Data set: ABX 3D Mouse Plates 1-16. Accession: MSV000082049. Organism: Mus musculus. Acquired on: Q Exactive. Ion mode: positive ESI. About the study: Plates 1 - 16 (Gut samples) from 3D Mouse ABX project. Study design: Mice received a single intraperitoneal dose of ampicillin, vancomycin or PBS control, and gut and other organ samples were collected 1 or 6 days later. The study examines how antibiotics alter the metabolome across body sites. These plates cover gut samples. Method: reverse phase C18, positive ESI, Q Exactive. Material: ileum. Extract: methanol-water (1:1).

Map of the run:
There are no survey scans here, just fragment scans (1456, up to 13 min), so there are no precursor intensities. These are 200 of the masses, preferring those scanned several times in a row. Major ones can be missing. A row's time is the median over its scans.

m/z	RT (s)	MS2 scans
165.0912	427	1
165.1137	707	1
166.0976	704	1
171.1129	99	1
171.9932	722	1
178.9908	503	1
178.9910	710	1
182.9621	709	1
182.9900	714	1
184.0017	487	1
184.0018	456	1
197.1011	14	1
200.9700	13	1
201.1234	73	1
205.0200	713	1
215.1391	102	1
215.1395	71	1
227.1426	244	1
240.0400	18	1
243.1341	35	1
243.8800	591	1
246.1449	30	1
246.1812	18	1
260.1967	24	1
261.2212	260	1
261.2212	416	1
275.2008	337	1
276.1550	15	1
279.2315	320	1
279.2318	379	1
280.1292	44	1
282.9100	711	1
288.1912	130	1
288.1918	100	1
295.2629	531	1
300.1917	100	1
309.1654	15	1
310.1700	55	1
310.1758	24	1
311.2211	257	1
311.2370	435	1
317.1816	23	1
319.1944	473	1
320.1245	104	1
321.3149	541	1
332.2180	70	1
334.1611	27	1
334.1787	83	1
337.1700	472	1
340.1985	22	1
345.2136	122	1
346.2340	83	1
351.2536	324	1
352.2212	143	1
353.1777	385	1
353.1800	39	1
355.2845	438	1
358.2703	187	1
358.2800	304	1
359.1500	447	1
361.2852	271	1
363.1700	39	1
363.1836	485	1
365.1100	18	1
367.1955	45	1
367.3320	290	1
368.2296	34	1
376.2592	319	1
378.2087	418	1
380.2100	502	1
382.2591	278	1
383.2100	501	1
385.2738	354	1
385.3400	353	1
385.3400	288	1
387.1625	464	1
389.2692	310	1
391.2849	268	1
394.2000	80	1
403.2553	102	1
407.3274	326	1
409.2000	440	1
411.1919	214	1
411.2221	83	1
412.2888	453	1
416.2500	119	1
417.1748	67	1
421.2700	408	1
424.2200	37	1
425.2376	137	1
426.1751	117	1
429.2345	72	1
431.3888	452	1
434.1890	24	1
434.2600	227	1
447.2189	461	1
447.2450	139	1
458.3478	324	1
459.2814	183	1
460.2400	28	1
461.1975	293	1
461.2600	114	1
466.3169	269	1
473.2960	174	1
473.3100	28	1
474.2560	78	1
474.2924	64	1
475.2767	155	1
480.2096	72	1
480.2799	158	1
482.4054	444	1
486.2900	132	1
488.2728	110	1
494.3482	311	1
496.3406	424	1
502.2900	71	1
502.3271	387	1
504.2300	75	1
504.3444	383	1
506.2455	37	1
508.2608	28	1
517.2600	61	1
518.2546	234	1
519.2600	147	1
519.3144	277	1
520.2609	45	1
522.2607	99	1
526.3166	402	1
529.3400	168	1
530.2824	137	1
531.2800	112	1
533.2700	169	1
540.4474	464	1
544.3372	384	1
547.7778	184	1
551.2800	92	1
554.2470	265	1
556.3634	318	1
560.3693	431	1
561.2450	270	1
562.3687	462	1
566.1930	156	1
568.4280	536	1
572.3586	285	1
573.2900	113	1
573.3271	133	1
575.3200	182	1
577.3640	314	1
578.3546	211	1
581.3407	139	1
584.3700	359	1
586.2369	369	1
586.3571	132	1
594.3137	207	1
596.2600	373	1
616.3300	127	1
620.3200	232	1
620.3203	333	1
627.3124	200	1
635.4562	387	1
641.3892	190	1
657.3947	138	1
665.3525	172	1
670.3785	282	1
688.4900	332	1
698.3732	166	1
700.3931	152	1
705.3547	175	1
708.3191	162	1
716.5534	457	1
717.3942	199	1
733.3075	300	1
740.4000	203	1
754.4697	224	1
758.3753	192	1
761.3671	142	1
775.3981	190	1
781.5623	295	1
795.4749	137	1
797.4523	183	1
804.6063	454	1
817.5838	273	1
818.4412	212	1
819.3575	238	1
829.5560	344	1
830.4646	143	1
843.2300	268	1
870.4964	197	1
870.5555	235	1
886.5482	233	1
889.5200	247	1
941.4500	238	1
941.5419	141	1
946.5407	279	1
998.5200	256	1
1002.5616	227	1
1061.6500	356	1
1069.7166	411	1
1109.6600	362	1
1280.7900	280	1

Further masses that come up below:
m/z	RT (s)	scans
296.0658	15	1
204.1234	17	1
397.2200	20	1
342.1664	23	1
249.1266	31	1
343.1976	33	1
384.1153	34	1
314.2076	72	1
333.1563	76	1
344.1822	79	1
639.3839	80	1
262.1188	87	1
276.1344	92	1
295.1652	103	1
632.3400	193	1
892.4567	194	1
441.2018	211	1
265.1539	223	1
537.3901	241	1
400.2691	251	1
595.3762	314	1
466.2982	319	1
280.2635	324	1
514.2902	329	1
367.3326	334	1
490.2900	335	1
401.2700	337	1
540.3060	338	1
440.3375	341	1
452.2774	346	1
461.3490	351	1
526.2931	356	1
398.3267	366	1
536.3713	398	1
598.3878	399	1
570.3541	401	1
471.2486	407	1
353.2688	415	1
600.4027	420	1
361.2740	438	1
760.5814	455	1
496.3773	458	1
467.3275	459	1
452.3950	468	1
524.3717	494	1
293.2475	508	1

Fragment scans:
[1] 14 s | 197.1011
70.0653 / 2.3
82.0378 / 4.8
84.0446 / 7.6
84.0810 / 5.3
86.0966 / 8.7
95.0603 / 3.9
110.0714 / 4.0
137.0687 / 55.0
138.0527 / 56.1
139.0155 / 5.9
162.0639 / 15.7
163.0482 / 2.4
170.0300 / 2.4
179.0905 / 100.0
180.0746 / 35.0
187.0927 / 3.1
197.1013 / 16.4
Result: [M+Na]+ of Arginine (C6H14N4O2); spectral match. C(CCC(N)C(=O)O)NC(=N)N. Compound class: Carboxylic acids and derivatives.
Assigned peaks:
110.0714 C5H8N3+
137.0687 C5H10N2NaO+ (loss of CH4N2O)
138.0527 C5H9NNaO2+ (loss of CH5N3)
179.0905 C6H12N4NaO+ (loss of H2O)
180.0746 C6H11N3NaO2+ (loss of NH3)
197.1013 precursor

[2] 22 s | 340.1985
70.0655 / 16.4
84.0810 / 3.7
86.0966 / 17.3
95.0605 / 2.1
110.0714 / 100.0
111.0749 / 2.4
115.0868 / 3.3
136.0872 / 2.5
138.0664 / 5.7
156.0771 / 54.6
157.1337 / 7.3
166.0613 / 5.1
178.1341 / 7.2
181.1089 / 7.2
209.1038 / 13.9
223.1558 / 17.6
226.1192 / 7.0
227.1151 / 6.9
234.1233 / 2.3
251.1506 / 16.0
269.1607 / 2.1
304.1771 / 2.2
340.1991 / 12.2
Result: [M+H]+ of C15H25N5O4; a weak lead is CC(C)CC(N)C(=O)NC(Cc1cnc[nH]1)C(=O)NC(C)C(=O)O or something close to it. Confidence 0.51. Likely class: Polypeptides.
Assigned peaks:
70.0655 C4H8N+
86.0966 C5H12N+
110.0714 C5H8N3+
138.0664 C6H8N3O+
156.0771 C6H10N3O2+
157.1337 C8H17N2O+
166.0613 C7H8N3O2+
178.1341 C10H16N3+
181.1089 C8H13N4O+
209.1038 C9H13N4O2+
223.1558 C11H19N4O+
226.1192 C10H16N3O3+
227.1151 C9H15N4O3+
251.1506 C12H19N4O2+ (loss of C3H7NO2)
340.1991 precursor

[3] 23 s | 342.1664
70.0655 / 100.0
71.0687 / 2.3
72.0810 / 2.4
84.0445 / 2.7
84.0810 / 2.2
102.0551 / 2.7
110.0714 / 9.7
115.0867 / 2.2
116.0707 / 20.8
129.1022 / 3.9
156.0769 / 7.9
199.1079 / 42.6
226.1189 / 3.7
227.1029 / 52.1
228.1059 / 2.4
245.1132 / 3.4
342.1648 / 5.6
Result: Likely Pro-Glu-Pro, O=C(O)CCC(NC(=O)C1CCCN1)C(=O)N1CCCC1C(=O)O or a close isomer (C15H23N3O6, [M+H]+). Confidence 0.73. Likely class: Polypeptides.
Assigned peaks:
70.0655 C4H8N+
110.0714 C5H8N3+
116.0707 C5H10NO2+
156.0769 C6H10N3O2+
199.1079 C9H15N2O3+
227.1029 C10H15N2O4+
342.1648 precursor

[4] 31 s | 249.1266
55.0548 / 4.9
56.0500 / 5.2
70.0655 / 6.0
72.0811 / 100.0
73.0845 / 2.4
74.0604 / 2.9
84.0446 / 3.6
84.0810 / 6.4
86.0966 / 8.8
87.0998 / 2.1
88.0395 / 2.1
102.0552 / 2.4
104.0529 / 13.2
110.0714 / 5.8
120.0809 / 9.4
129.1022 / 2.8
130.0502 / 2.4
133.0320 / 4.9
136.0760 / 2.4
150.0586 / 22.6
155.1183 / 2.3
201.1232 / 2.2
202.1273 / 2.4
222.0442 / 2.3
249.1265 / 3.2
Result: C10H20N2O3S, [M+H]+: CSCCC(NC(=O)C(N)C(C)C)C(=O)O or an isomer (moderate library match). Compound class: Organic acids and derivatives / Carboxylic acids and derivatives.
Assigned peaks:
55.0548 C4H7+
56.0500 C3H6N+
70.0655 C4H8N+
72.0811 C4H10N+
84.0446 C4H6NO+
84.0810 C5H10N+
86.0966 C5H12N+
102.0552 C4H8NO2+
104.0529 C4H10NS+
130.0502 C5H8NO3+
133.0320 C5H9O2S+
150.0586 C5H12NO2S+ (loss of C5H9NO)
155.1183 C8H15N2O+ (loss of C2H6O2S)
201.1232 C9H17N2O3+ (loss of CH4S)
249.1265 precursor

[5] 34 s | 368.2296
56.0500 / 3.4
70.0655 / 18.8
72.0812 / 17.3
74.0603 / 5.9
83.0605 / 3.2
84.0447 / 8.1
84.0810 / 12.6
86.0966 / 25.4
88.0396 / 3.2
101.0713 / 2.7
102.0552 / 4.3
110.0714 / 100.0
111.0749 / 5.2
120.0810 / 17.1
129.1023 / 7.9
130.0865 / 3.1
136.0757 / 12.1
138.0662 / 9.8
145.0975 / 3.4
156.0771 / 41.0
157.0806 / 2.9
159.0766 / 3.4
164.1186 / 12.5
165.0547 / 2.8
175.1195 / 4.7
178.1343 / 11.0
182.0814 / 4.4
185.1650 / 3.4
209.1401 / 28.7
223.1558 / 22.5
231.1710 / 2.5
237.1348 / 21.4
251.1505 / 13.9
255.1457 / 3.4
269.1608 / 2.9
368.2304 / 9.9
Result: [M+H]+ of C17H29N5O4; a weak lead is CC(C)CC(N)C(=O)NC(Cc1cnc[nH]1)C(=O)NC(C(=O)O)C(C)C or something close to it. Confidence 0.51.
Assigned peaks:
70.0655 C4H8N+
72.0812 C4H10N+
74.0603 C3H8NO+
84.0447 C4H6NO+
84.0810 C5H10N+
86.0966 C5H12N+
102.0552 C4H8NO2+
110.0714 C5H8N3+
120.0810 C8H10N+
136.0757 C8H10NO+
138.0662 C6H8N3O+
156.0771 C6H10N3O2+
164.1186 C9H14N3+
175.1195 C6H15N4O2+
178.1343 C10H16N3+
182.0814 C9H12NO3+
209.1401 C10H17N4O+
223.1558 C11H19N4O+
237.1348 C11H17N4O2+
251.1505 C12H19N4O2+
368.2304 precursor

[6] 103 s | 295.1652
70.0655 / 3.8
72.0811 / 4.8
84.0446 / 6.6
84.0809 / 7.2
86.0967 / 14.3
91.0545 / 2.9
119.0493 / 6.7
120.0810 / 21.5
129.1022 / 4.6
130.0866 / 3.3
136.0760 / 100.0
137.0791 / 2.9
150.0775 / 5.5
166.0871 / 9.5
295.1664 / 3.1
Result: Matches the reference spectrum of H-Tyr-Leu-OH. Formula C15H22N2O4, ion [M+H]+, structure OC(=O)C(CC(C)C)NC(=O)C(N)Cc1ccc(O)cc1. A positional isomer or stereoisomer could give the same spectrum. (Carboxylic acids and derivatives).
Assigned peaks:
70.0655 C4H8N+
72.0811 C4H10N+
84.0446 C4H6NO+
84.0809 C5H10N+
86.0967 C5H12N+
91.0545 C7H7+
119.0493 C8H7O+
120.0810 C8H10N+
130.0866 C6H12NO2+
136.0760 C8H10NO+
166.0871 C9H12NO2+
295.1664 precursor

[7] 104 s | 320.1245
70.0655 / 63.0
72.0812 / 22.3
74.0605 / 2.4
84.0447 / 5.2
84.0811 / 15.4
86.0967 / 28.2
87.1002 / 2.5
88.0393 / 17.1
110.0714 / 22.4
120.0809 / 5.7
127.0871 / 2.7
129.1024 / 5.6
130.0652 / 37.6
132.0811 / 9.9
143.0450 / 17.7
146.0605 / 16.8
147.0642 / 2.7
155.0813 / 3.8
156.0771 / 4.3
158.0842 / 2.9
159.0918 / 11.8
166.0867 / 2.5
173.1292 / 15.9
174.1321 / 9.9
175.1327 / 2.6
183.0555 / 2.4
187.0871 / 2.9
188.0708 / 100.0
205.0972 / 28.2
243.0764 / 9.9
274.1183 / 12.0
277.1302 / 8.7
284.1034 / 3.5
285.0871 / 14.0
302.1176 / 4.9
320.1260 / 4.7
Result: Likely aspartyltryptophan, NC(CC(=O)O)C(=O)NC(Cc1c[nH]c2ccccc12)C(=O)O or a close isomer (C15H17N3O5, [M+H]+). Confidence 0.71. Likely class: Carboxylic acids and derivatives.
Assigned peaks:
70.0655 C4H8N+
72.0812 C4H10N+
84.0447 C4H6NO+
84.0811 C5H10N+
86.0967 C5H12N+
88.0393 C3H6NO2+
110.0714 C5H8N3+
120.0809 C8H10N+
130.0652 C9H8N+
132.0811 C9H10N+
143.0450 C5H7N2O3+
146.0605 C9H8NO+
156.0771 C6H10N3O2+
159.0918 C10H11N2+
188.0708 C11H10NO2+
205.0972 C11H13N2O2+
243.0764 C13H11N2O3+ (loss of C2H7NO2)
274.1183 C14H16N3O3+ (loss of CH2O2)
285.0871 C15H13N2O4+ (loss of H2O + NH3)
320.1260 precursor

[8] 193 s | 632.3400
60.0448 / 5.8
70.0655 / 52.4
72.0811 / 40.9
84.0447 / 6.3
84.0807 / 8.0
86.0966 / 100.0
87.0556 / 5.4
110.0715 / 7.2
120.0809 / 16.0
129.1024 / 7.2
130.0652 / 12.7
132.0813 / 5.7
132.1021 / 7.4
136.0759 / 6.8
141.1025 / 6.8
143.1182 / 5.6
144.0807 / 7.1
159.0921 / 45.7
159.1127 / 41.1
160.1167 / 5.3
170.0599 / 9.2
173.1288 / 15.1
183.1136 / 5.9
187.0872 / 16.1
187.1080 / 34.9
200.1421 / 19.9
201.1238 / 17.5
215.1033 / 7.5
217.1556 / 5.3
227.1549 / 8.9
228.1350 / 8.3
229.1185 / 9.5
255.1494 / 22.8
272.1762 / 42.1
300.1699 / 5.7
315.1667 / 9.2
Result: [M+H]+ of C30H45N7O8; a weak lead is CCC(C)C(NC(=O)C(CC(C)C)NC(=O)C(Cc1c[nH]c2ccccc12)NC(=O)C(N)CO)C(=O)NC(CC(N)=O)C(=O)O or something close to it. Confidence 0.51.
Assigned peaks:
60.0448 C2H6NO+
70.0655 C4H8N+
72.0811 C4H10N+
84.0447 C4H6NO+
84.0807 C5H10N+
86.0966 C5H12N+
87.0556 C3H7N2O+
110.0715 C5H8N3+
120.0809 C8H10N+
130.0652 C9H8N+
132.0813 C9H10N+
132.1021 C6H14NO2+
136.0759 C8H10NO+
141.1025 C7H13N2O+
143.1182 C7H15N2O+
144.0807 C10H10N+
159.0921 C10H11N2+
159.1127 C7H15N2O2+
170.0599 C11H8NO+
173.1288 C8H17N2O2+
183.1136 C9H15N2O2+
187.0872 C11H11N2O+
187.1080 C8H15N2O3+
201.1238 C9H17N2O3+
217.1556 C10H21N2O3+
227.1549 C15H19N2+
228.1350 C10H18N3O3+
229.1185 C10H17N2O4+
255.1494 C16H19N2O+
272.1762 C16H22N3O+
315.1667 C13H23N4O5+

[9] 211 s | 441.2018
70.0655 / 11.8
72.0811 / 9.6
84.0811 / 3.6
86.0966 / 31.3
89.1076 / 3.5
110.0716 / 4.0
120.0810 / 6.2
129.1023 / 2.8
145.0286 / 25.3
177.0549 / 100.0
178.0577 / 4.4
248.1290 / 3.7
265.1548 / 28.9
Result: Formula C24H28N2O6, ion [M+H]+. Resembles Diferuloyl putrescine (COc1cc(C=CC(=O)NCCCCNC(=O)C=Cc2ccc(O)c(OC)c2)ccc1O) but not peak for peak; possibly an isomer. Class: Benzenoids / Phenols.
Assigned peaks:
145.0286 C9H5O2+
177.0549 C10H9O3+
248.1290 C14H18NO3+
265.1548 C14H21N2O3+

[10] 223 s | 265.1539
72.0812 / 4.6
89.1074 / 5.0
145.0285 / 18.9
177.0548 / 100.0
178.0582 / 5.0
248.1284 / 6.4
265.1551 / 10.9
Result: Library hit: Feruloylputrescine; C14H20N2O3; [M+H]+; c1(C=CC(=O)NCCCCN)ccc(O)c(OC)c1. No standard was run, so an isomer is possible. Compound class: Phenylpropanoids and polyketides > Cinnamic acids and derivatives.
Assigned peaks:
72.0812 C4H10N+
89.1074 C4H13N2+
145.0285 C9H5O2+
177.0548 C10H9O3+ feruloyl acylium
248.1284 C14H18NO3+ (loss of NH3)
265.1551 precursor

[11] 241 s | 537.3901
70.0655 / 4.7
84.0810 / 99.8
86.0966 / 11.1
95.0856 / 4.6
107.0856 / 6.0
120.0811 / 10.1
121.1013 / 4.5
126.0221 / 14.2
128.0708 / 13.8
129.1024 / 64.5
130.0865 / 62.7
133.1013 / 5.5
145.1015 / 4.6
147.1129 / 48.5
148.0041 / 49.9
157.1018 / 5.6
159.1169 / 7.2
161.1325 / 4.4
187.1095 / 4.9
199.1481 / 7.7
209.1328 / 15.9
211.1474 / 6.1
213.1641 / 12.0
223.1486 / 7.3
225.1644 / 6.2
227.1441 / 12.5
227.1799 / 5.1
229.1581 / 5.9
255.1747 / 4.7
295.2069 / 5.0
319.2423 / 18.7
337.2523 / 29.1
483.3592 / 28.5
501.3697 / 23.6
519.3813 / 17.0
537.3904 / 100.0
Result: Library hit: Lys-CA; C30H52N2O6; [M+H]+; CC12C(O)CC3C(C(O)CC4CC(O)CCC43C)C1CCC2C(C)CCC(=O)NC(CCCCN)C(=O)O.
Assigned peaks:
84.0810 C5H10N+
95.0856 C7H11+
107.0856 C8H11+
121.1013 C9H13+
128.0708 C6H10NO2+
130.0865 C6H12NO2+
133.1013 C10H13+
145.1015 C11H13+
147.1129 C6H15N2O2+
157.1018 C12H13+
159.1169 C12H15+
161.1325 C12H17+
199.1481 C15H19+
209.1328 C16H17+
213.1641 C16H21+
223.1486 C17H19+
225.1644 C17H21+
227.1441 C16H19O+
227.1799 C17H23+
229.1581 C16H21O+
255.1747 C18H23O+
295.2069 C21H27O+
483.3592 C30H47N2O3+ (loss of 3 H2O)
501.3697 C30H49N2O4+ (loss of 2 H2O)
519.3813 C30H51N2O5+ (loss of H2O)
537.3904 precursor

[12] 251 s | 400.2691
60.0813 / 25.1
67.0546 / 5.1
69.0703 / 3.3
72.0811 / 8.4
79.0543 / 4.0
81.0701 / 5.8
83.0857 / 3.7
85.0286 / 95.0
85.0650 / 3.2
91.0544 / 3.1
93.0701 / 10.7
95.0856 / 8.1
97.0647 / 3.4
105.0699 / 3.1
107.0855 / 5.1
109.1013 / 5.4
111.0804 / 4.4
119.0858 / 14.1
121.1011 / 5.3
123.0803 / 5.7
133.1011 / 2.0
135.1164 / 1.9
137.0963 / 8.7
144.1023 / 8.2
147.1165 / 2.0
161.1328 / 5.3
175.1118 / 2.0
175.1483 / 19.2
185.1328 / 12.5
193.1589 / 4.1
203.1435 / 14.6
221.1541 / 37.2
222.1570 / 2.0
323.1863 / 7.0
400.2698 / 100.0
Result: Level 3: CAR 14:2;O2 | C21H37NO6 | [M+H]+. Only the carbons, unsaturation and extra oxygens of the chain are known.
Assigned peaks:
60.0813 C3H10N+
67.0546 C5H7+
72.0811 C4H10N+
79.0543 C6H7+
81.0701 C6H9+
85.0286 C4H5O2+
93.0701 C7H9+
95.0856 C7H11+
107.0855 C8H11+
109.1013 C8H13+
111.0804 C7H11O+
119.0858 C9H11+
121.1011 C9H13+
123.0803 C8H11O+
137.0963 C9H13O+
144.1023 C7H14NO2+
161.1328 C12H17+
175.1483 C13H19+
185.1328 C14H17+
193.1589 C13H21O+
203.1435 C14H19O+
221.1541 C14H21O2+
323.1863 C18H27O5+
400.2698 precursor

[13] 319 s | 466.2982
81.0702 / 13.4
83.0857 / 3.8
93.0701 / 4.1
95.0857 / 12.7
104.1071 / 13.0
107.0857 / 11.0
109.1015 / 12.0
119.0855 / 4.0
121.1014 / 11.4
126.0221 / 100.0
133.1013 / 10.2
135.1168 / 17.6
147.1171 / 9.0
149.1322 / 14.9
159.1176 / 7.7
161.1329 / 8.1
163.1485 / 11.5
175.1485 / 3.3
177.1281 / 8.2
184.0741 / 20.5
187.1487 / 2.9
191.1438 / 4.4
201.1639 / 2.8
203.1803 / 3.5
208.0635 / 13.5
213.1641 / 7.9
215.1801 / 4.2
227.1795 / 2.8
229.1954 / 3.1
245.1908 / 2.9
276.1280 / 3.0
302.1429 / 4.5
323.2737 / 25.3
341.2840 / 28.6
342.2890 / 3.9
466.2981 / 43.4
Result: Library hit: Taurolithocholic acid; C26H45NO5S; [M+H-H2O]+; CC(CCC(=O)NCCS(=O)(=O)O)C1CCC2C3CCC4CC(O)CCC4(C)C3CCC12C. Belongs to Lipids and lipid-like molecules > Steroids and steroid derivatives.
Assigned peaks:
81.0702 C6H9+
83.0857 C6H11+
93.0701 C7H9+
95.0857 C7H11+
107.0857 C8H11+
109.1015 C8H13+
119.0855 C9H11+
121.1014 C9H13+
126.0221 C2H8NO3S+
133.1013 C10H13+
135.1168 C10H15+
147.1171 C11H15+
149.1322 C11H17+
159.1176 C12H15+
161.1329 C12H17+
163.1485 C12H19+
175.1485 C13H19+
177.1281 C12H17O+
187.1487 C14H19+
191.1438 C13H19O+
201.1639 C15H21+
203.1803 C15H23+
208.0635 C7H14NO4S+
213.1641 C16H21+
227.1795 C17H23+
245.1908 C17H25O+
276.1280 C12H22NO4S+
302.1429 C14H24NO4S+
323.2737 C24H35+
341.2840 C24H37O+
466.2981 precursor

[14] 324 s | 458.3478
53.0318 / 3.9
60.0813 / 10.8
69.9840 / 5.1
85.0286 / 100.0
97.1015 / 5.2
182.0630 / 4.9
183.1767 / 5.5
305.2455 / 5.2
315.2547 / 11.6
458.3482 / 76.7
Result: Lipid: CAR 18:1;O2 (C25H47NO6, [M+H]+). The places of the oxygens and of any double bond are not determined.
Assigned peaks:
60.0813 C3H10N+
85.0286 C4H5O2+
97.1015 C7H13+
315.2547 C18H35O4+
458.3482 precursor

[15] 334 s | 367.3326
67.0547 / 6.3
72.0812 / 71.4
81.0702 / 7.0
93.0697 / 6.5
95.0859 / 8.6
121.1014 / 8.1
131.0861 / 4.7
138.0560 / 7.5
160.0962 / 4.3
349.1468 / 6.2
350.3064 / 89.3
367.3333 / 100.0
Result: Tentatively the lipid FA 18:2;O amide of putrescine (C22H42N2O2, [M+H]+). Confidence 0.69.
Assigned peaks:
67.0547 C5H7+
72.0812 C4H10N+
81.0702 C6H9+
93.0697 C7H9+
95.0859 C7H11+
121.1014 C9H13+
131.0861 C10H11+
138.0560 C7H8NO2+
350.3064 C22H40NO2+ (loss of NH3)
367.3333 precursor

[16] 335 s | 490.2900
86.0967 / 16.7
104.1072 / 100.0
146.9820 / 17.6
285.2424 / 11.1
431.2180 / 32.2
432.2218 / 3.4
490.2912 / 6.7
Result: [M+Na]+ of LPC 14:0, C22H46NO7P; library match, given at the level the spectrum supports. Branching and the place of the chain on the backbone are not determined. Compound class: lysophosphatidylcholine.
Assigned peaks:
86.0967 C5H12N+
104.1072 C5H14NO+
146.9820 C2H5NaO4P+
285.2424 C17H33O3+
431.2180 C19H37NaO7P+ (loss of C3H9N)
490.2912 precursor

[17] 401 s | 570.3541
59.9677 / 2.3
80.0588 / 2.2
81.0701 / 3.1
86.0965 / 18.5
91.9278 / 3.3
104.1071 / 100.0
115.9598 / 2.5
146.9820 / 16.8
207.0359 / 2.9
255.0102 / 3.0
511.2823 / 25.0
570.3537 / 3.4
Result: Tentatively the lipid LPC 20:2 (C28H54NO7P, [M+Na]+). Confidence 0.53.
Assigned peaks:
86.0965 C5H12N+
104.1071 C5H14NO+
146.9820 C2H5NaO4P+
511.2823 C25H45NaO7P+ (loss of C3H9N)
570.3537 precursor

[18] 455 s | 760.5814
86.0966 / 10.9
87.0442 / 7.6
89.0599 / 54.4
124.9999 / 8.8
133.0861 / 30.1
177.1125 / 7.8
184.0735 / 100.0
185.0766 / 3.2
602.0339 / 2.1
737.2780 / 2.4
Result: Level 3: PC 34:1 | C42H82NO8P | [M+H]+.
Assigned peaks:
86.0966 C5H12N+
87.0442 C4H7O2+
124.9999 C2H6O4P+
184.0735 C5H15NO4P+

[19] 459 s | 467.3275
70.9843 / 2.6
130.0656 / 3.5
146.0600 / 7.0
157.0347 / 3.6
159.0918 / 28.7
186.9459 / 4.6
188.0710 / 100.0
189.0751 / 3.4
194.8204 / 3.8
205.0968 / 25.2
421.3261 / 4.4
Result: Tentatively the lipid FA 18:2 amide of tryptophan (C29H42N2O3, [M+H]+). Confidence 0.69.
Assigned peaks:
146.0600 C9H8NO+
159.0918 C10H11N2+
188.0710 C11H10NO2+
205.0968 C11H13N2O2+

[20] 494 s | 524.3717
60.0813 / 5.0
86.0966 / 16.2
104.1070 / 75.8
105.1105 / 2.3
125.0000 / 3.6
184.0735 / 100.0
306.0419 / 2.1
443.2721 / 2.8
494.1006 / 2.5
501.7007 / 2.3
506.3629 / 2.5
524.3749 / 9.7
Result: [M+H]+ of LPC 18:0, C26H54NO7P (rule-based lipid annotation).
Assigned peaks:
60.0813 C3H10N+
86.0966 C5H12N+
104.1070 C5H14NO+
184.0735 C5H15NO4P+
524.3749 precursor

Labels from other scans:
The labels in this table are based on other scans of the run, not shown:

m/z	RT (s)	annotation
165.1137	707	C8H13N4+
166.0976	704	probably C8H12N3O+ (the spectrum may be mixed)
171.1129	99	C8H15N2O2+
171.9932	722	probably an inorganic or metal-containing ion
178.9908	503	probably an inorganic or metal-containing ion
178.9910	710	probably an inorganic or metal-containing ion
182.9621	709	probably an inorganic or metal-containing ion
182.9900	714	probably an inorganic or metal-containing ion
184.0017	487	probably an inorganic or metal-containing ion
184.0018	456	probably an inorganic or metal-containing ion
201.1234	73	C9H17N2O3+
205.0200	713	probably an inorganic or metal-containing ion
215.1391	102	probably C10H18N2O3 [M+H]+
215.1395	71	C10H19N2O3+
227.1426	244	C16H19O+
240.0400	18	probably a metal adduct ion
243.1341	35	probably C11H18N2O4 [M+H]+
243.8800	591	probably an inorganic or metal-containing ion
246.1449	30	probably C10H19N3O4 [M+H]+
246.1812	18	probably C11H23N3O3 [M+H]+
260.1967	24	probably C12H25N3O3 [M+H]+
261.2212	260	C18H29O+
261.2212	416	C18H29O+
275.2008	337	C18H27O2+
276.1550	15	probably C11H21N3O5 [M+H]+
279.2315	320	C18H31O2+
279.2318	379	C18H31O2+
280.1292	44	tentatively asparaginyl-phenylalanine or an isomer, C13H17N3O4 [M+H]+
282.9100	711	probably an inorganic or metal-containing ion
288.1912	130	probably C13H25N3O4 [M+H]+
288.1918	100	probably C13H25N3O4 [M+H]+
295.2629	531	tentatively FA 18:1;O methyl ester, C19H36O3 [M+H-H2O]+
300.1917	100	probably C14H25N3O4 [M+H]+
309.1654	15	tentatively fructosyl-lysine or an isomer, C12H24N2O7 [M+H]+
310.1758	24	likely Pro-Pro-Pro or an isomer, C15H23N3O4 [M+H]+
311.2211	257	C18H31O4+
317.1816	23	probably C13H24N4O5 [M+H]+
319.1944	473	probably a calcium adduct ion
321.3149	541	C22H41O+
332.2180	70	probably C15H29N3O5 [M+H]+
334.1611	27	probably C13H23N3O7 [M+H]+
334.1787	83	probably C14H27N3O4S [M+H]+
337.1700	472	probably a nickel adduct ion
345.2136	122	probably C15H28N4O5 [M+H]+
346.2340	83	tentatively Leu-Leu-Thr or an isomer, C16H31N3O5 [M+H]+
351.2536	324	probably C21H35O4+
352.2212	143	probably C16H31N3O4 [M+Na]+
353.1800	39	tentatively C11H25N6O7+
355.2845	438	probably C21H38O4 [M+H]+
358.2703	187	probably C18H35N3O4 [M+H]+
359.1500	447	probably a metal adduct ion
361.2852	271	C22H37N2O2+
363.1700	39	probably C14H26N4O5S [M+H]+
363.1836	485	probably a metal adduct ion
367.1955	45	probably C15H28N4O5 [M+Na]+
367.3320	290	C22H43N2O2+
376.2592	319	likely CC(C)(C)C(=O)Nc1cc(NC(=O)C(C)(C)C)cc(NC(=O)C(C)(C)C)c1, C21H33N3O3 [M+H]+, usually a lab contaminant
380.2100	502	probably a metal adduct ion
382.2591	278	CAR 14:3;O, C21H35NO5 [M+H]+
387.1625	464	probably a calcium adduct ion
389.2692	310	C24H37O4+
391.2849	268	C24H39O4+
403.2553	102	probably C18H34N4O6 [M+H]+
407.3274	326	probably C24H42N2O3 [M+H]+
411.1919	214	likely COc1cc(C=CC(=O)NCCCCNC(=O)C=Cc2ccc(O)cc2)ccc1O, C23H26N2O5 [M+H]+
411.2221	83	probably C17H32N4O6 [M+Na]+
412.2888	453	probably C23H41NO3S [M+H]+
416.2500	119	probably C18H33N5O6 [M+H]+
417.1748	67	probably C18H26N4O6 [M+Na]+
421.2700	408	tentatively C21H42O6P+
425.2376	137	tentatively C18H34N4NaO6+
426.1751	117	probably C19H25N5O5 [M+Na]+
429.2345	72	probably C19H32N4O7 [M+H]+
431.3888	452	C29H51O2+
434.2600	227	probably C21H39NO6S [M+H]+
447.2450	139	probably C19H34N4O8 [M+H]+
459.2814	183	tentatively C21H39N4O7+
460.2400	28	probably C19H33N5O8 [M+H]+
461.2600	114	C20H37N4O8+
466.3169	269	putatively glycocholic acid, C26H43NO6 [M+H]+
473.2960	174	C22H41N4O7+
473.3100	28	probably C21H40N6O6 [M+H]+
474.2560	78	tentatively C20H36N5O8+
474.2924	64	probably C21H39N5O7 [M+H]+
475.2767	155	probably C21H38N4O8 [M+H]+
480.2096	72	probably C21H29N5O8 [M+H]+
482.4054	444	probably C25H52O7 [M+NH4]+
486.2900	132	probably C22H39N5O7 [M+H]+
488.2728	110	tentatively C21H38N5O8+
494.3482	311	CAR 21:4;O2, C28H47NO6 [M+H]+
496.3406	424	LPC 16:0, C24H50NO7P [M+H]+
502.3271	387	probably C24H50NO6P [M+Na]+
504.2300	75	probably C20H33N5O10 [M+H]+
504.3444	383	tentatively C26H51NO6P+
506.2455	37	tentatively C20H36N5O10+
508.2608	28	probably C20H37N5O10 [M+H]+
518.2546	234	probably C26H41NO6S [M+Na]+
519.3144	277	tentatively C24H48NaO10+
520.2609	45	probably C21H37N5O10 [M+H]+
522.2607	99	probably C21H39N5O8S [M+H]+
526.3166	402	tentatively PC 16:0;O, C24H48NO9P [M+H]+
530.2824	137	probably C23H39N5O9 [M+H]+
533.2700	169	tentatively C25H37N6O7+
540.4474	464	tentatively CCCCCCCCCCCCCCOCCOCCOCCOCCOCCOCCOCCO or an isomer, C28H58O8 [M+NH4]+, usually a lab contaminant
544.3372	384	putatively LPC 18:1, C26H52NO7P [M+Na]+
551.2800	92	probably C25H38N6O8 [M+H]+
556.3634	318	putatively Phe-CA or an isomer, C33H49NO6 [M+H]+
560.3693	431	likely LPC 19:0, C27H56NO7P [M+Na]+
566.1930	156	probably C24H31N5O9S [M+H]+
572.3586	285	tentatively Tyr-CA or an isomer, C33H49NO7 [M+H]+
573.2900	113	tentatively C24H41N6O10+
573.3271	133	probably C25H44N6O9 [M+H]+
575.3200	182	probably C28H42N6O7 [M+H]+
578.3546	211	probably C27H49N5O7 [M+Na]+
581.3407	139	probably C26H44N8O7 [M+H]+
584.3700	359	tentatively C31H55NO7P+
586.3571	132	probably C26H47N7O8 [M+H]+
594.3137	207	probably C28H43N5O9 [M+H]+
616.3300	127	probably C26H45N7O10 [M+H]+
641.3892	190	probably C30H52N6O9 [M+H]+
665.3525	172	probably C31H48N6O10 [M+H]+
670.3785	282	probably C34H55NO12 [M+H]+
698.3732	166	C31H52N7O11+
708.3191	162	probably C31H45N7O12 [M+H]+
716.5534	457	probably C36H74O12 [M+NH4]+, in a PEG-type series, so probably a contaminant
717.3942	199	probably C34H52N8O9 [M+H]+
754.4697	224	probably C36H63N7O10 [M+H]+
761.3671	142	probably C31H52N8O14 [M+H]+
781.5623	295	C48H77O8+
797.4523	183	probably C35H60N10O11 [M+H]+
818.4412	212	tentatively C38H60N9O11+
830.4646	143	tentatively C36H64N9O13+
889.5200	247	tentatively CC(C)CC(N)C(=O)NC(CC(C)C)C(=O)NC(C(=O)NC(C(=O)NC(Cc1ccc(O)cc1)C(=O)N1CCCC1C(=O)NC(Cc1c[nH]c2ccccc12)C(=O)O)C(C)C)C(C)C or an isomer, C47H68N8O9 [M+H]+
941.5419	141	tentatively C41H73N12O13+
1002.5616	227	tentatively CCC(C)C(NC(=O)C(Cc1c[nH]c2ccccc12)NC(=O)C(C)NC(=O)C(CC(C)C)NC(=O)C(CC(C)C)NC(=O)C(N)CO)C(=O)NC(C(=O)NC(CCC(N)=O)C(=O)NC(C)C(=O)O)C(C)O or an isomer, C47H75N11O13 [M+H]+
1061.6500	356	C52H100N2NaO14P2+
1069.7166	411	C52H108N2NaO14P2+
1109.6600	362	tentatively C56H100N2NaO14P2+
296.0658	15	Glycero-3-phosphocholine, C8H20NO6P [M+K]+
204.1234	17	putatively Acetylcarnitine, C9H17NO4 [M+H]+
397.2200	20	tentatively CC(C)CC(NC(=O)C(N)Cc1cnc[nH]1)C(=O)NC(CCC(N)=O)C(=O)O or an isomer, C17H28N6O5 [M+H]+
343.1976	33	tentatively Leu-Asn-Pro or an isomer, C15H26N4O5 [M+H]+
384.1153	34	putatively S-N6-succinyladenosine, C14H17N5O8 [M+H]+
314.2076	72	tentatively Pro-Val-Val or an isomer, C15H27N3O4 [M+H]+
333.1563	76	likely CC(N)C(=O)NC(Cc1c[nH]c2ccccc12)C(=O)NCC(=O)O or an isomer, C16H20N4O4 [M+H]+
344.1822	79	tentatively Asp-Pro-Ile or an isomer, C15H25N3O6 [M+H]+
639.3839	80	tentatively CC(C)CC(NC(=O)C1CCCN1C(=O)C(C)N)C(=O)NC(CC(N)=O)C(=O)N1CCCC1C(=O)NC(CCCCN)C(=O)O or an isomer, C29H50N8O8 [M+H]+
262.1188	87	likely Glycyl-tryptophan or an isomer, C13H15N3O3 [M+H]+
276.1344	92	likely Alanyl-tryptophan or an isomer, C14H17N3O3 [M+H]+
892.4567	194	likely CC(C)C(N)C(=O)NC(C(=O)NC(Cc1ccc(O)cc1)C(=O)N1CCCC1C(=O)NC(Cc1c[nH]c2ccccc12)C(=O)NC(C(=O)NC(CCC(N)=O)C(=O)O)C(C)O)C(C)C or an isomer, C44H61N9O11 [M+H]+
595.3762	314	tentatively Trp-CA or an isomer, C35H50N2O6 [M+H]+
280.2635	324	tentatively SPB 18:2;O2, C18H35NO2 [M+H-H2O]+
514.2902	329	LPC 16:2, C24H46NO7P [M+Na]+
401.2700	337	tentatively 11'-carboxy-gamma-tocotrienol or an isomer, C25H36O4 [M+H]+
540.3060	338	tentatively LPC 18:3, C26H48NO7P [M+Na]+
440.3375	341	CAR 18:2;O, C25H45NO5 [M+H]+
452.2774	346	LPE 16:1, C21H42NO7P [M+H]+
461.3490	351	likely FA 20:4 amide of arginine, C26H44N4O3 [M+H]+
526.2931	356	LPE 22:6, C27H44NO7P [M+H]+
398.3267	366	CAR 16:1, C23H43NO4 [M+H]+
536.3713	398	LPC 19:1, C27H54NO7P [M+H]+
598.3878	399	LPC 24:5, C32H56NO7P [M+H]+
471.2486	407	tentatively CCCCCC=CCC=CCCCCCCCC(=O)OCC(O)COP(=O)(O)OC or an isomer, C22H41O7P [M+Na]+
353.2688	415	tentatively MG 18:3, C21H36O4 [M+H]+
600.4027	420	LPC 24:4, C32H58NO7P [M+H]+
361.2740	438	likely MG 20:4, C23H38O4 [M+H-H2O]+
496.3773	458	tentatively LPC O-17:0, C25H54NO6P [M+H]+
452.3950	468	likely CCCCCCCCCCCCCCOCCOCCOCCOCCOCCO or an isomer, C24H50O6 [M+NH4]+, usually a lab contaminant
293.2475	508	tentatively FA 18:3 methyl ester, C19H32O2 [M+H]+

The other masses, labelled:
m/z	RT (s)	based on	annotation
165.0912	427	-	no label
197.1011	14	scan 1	putatively Arginine, C6H14N4O2 [M+Na]+
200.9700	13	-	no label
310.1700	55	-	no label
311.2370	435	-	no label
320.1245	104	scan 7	likely aspartyltryptophan or an isomer, C15H17N3O5 [M+H]+
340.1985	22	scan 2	tentatively CC(C)CC(N)C(=O)NC(Cc1cnc[nH]1)C(=O)NC(C)C(=O)O or an isomer, C15H25N5O4 [M+H]+
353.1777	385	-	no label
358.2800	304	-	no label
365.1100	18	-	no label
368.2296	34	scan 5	tentatively CC(C)CC(N)C(=O)NC(Cc1cnc[nH]1)C(=O)NC(C(=O)O)C(C)C or an isomer, C17H29N5O4 [M+H]+
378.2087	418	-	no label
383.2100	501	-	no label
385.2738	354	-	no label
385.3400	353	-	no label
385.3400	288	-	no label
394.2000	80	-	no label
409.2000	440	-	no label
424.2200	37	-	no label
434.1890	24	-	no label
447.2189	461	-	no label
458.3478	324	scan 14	CAR 18:1;O2, C25H47NO6 [M+H]+
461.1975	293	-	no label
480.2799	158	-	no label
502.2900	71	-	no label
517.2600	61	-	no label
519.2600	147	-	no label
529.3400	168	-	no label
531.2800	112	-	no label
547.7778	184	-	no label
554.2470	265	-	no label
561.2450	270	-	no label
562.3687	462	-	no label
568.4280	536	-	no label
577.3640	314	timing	probably [M+H-H2O]+ of the molecule that gives 595.3762 (tentatively Trp-CA or an isomer)
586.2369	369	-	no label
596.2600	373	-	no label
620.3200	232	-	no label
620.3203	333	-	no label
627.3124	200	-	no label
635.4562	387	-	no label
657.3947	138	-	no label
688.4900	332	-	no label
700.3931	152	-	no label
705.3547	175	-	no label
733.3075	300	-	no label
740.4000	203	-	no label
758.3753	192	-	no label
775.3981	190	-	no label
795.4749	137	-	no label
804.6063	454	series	probably a PEG-type polymer or detergent, one of a series 44.026 Da apart in neutral mass
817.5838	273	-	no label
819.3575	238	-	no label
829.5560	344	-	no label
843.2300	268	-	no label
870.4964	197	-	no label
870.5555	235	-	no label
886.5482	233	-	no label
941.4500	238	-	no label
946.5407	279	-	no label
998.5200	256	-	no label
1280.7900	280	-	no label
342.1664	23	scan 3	likely Pro-Glu-Pro or an isomer, C15H23N3O6 [M+H]+
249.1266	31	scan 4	tentatively CSCCC(NC(=O)C(N)C(C)C)C(=O)O or an isomer, C10H20N2O3S [M+H]+
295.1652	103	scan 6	putatively H-Tyr-Leu-OH or an isomer, C15H22N2O4 [M+H]+
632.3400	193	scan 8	tentatively CCC(C)C(NC(=O)C(CC(C)C)NC(=O)C(Cc1c[nH]c2ccccc12)NC(=O)C(N)CO)C(=O)NC(CC(N)=O)C(=O)O or an isomer, C30H45N7O8 [M+H]+
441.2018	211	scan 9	tentatively Diferuloyl putrescine or an isomer, C24H28N2O6 [M+H]+
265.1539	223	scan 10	putatively Feruloylputrescine, C14H20N2O3 [M+H]+
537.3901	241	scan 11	putatively Lys-CA, C30H52N2O6 [M+H]+
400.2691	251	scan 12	CAR 14:2;O2, C21H37NO6 [M+H]+
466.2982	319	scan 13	putatively Taurolithocholic acid, C26H45NO5S [M+H-H2O]+
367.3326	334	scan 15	tentatively FA 18:2;O amide of putrescine, C22H42N2O2 [M+H]+
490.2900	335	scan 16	putatively LPC 14:0, C22H46NO7P [M+Na]+
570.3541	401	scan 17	tentatively LPC 20:2, C28H54NO7P [M+Na]+
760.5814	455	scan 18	PC 34:1, C42H82NO8P [M+H]+, though it lies in a PEG-type series
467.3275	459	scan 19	tentatively FA 18:2 amide of tryptophan, C29H42N2O3 [M+H]+
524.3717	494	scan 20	LPC 18:0, C26H54NO7P [M+H]+

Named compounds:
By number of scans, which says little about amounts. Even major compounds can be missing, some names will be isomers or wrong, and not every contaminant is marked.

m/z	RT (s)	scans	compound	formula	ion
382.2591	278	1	CAR 14:3;O	C21H35NO5	[M+H]+
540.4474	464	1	tentatively CCCCCCCCCCCCCCOCCOCCOCCOCCOCCOCCOCCO or an isomer, usually a lab contaminant	C28H58O8	[M+NH4]+
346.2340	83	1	tentatively Leu-Leu-Thr or an isomer	C16H31N3O5	[M+H]+
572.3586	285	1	tentatively Tyr-CA or an isomer	C33H49NO7	[M+H]+
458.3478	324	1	CAR 18:1;O2	C25H47NO6	[M+H]+
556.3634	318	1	putatively Phe-CA or an isomer	C33H49NO6	[M+H]+
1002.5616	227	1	tentatively CCC(C)C(NC(=O)C(Cc1c[nH]c2ccccc12)NC(=O)C(C)NC(=O)C(CC(C)C)NC(=O)C(CC(C)C)NC(=O)C(N)CO)C(=O)NC(C(=O)NC(CCC(N)=O)C(=O)NC(C)C(=O)O)C(C)O or an isomer	C47H75N11O13	[M+H]+
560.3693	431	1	likely LPC 19:0	C27H56NO7P	[M+Na]+
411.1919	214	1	likely COc1cc(C=CC(=O)NCCCCNC(=O)C=Cc2ccc(O)cc2)ccc1O	C23H26N2O5	[M+H]+
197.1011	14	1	putatively Arginine	C6H14N4O2	[M+Na]+
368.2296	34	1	tentatively CC(C)CC(N)C(=O)NC(Cc1cnc[nH]1)C(=O)NC(C(=O)O)C(C)C or an isomer	C17H29N5O4	[M+H]+
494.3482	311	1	CAR 21:4;O2	C28H47NO6	[M+H]+
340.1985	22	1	tentatively CC(C)CC(N)C(=O)NC(Cc1cnc[nH]1)C(=O)NC(C)C(=O)O or an isomer	C15H25N5O4	[M+H]+
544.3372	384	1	putatively LPC 18:1	C26H52NO7P	[M+Na]+
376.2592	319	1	likely CC(C)(C)C(=O)Nc1cc(NC(=O)C(C)(C)C)cc(NC(=O)C(C)(C)C)c1, usually a lab contaminant	C21H33N3O3	[M+H]+
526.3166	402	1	tentatively PC 16:0;O	C24H48NO9P	[M+H]+
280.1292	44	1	tentatively asparaginyl-phenylalanine or an isomer	C13H17N3O4	[M+H]+
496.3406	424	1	LPC 16:0	C24H50NO7P	[M+H]+
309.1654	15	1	tentatively fructosyl-lysine or an isomer	C12H24N2O7	[M+H]+
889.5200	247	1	tentatively CC(C)CC(N)C(=O)NC(CC(C)C)C(=O)NC(C(=O)NC(C(=O)NC(Cc1ccc(O)cc1)C(=O)N1CCCC1C(=O)NC(Cc1c[nH]c2ccccc12)C(=O)O)C(C)C)C(C)C or an isomer	C47H68N8O9	[M+H]+
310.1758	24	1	likely Pro-Pro-Pro or an isomer	C15H23N3O4	[M+H]+
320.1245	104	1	likely aspartyltryptophan or an isomer	C15H17N3O5	[M+H]+
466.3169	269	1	putatively glycocholic acid	C26H43NO6	[M+H]+
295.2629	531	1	tentatively FA 18:1;O methyl ester	C19H36O3	[M+H-H2O]+
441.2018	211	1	tentatively Diferuloyl putrescine or an isomer	C24H28N2O6	[M+H]+
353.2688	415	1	tentatively MG 18:3	C21H36O4	[M+H]+
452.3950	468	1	likely CCCCCCCCCCCCCCOCCOCCOCCOCCOCCO or an isomer, usually a lab contaminant	C24H50O6	[M+NH4]+
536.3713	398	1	LPC 19:1	C27H54NO7P	[M+H]+
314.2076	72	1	tentatively Pro-Val-Val or an isomer	C15H27N3O4	[M+H]+
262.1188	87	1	likely Glycyl-tryptophan or an isomer	C13H15N3O3	[M+H]+
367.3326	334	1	tentatively FA 18:2;O amide of putrescine	C22H42N2O2	[M+H]+
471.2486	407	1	tentatively CCCCCC=CCC=CCCCCCCCC(=O)OCC(O)COP(=O)(O)OC or an isomer	C22H41O7P	[M+Na]+
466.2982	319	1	putatively Taurolithocholic acid	C26H45NO5S	[M+H-H2O]+
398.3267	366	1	CAR 16:1	C23H43NO4	[M+H]+
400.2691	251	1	CAR 14:2;O2	C21H37NO6	[M+H]+
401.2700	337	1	tentatively 11'-carboxy-gamma-tocotrienol or an isomer	C25H36O4	[M+H]+
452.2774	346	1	LPE 16:1	C21H42NO7P	[M+H]+
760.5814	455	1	PC 34:1	C42H82NO8P	[M+H]+
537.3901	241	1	putatively Lys-CA	C30H52N2O6	[M+H]+
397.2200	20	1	tentatively CC(C)CC(NC(=O)C(N)Cc1cnc[nH]1)C(=O)NC(CCC(N)=O)C(=O)O or an isomer	C17H28N6O5	[M+H]+
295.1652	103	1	putatively H-Tyr-Leu-OH or an isomer	C15H22N2O4	[M+H]+
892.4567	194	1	likely CC(C)C(N)C(=O)NC(C(=O)NC(Cc1ccc(O)cc1)C(=O)N1CCCC1C(=O)NC(Cc1c[nH]c2ccccc12)C(=O)NC(C(=O)NC(CCC(N)=O)C(=O)O)C(C)O)C(C)C or an isomer	C44H61N9O11	[M+H]+
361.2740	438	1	likely MG 20:4	C23H38O4	[M+H-H2O]+
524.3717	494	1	LPC 18:0	C26H54NO7P	[M+H]+
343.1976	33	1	tentatively Leu-Asn-Pro or an isomer	C15H26N4O5	[M+H]+
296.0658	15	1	Glycero-3-phosphocholine	C8H20NO6P	[M+K]+
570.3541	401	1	tentatively LPC 20:2	C28H54NO7P	[M+Na]+
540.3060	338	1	tentatively LPC 18:3	C26H48NO7P	[M+Na]+
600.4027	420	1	LPC 24:4	C32H58NO7P	[M+H]+
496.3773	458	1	tentatively LPC O-17:0	C25H54NO6P	[M+H]+
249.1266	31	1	tentatively CSCCC(NC(=O)C(N)C(C)C)C(=O)O or an isomer	C10H20N2O3S	[M+H]+
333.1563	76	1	likely CC(N)C(=O)NC(Cc1c[nH]c2ccccc12)C(=O)NCC(=O)O or an isomer	C16H20N4O4	[M+H]+
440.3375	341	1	CAR 18:2;O	C25H45NO5	[M+H]+
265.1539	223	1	putatively Feruloylputrescine	C14H20N2O3	[M+H]+
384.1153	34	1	putatively S-N6-succinyladenosine	C14H17N5O8	[M+H]+
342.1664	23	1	likely Pro-Glu-Pro or an isomer	C15H23N3O6	[M+H]+
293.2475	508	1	tentatively FA 18:3 methyl ester	C19H32O2	[M+H]+
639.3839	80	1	tentatively CC(C)CC(NC(=O)C1CCCN1C(=O)C(C)N)C(=O)NC(CC(N)=O)C(=O)N1CCCC1C(=O)NC(CCCCN)C(=O)O or an isomer	C29H50N8O8	[M+H]+
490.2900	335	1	putatively LPC 14:0	C22H46NO7P	[M+Na]+
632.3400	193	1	tentatively CCC(C)C(NC(=O)C(CC(C)C)NC(=O)C(Cc1c[nH]c2ccccc12)NC(=O)C(N)CO)C(=O)NC(CC(N)=O)C(=O)O or an isomer	C30H45N7O8	[M+H]+
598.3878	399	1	LPC 24:5	C32H56NO7P	[M+H]+
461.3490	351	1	likely FA 20:4 amide of arginine	C26H44N4O3	[M+H]+
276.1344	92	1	likely Alanyl-tryptophan or an isomer	C14H17N3O3	[M+H]+
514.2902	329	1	LPC 16:2	C24H46NO7P	[M+Na]+
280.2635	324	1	tentatively SPB 18:2;O2	C18H35NO2	[M+H-H2O]+
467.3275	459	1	tentatively FA 18:2 amide of tryptophan	C29H42N2O3	[M+H]+
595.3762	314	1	tentatively Trp-CA or an isomer	C35H50N2O6	[M+H]+
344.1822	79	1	tentatively Asp-Pro-Ile or an isomer	C15H25N3O6	[M+H]+
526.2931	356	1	LPE 22:6	C27H44NO7P	[M+H]+
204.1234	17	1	putatively Acetylcarnitine	C9H17NO4	[M+H]+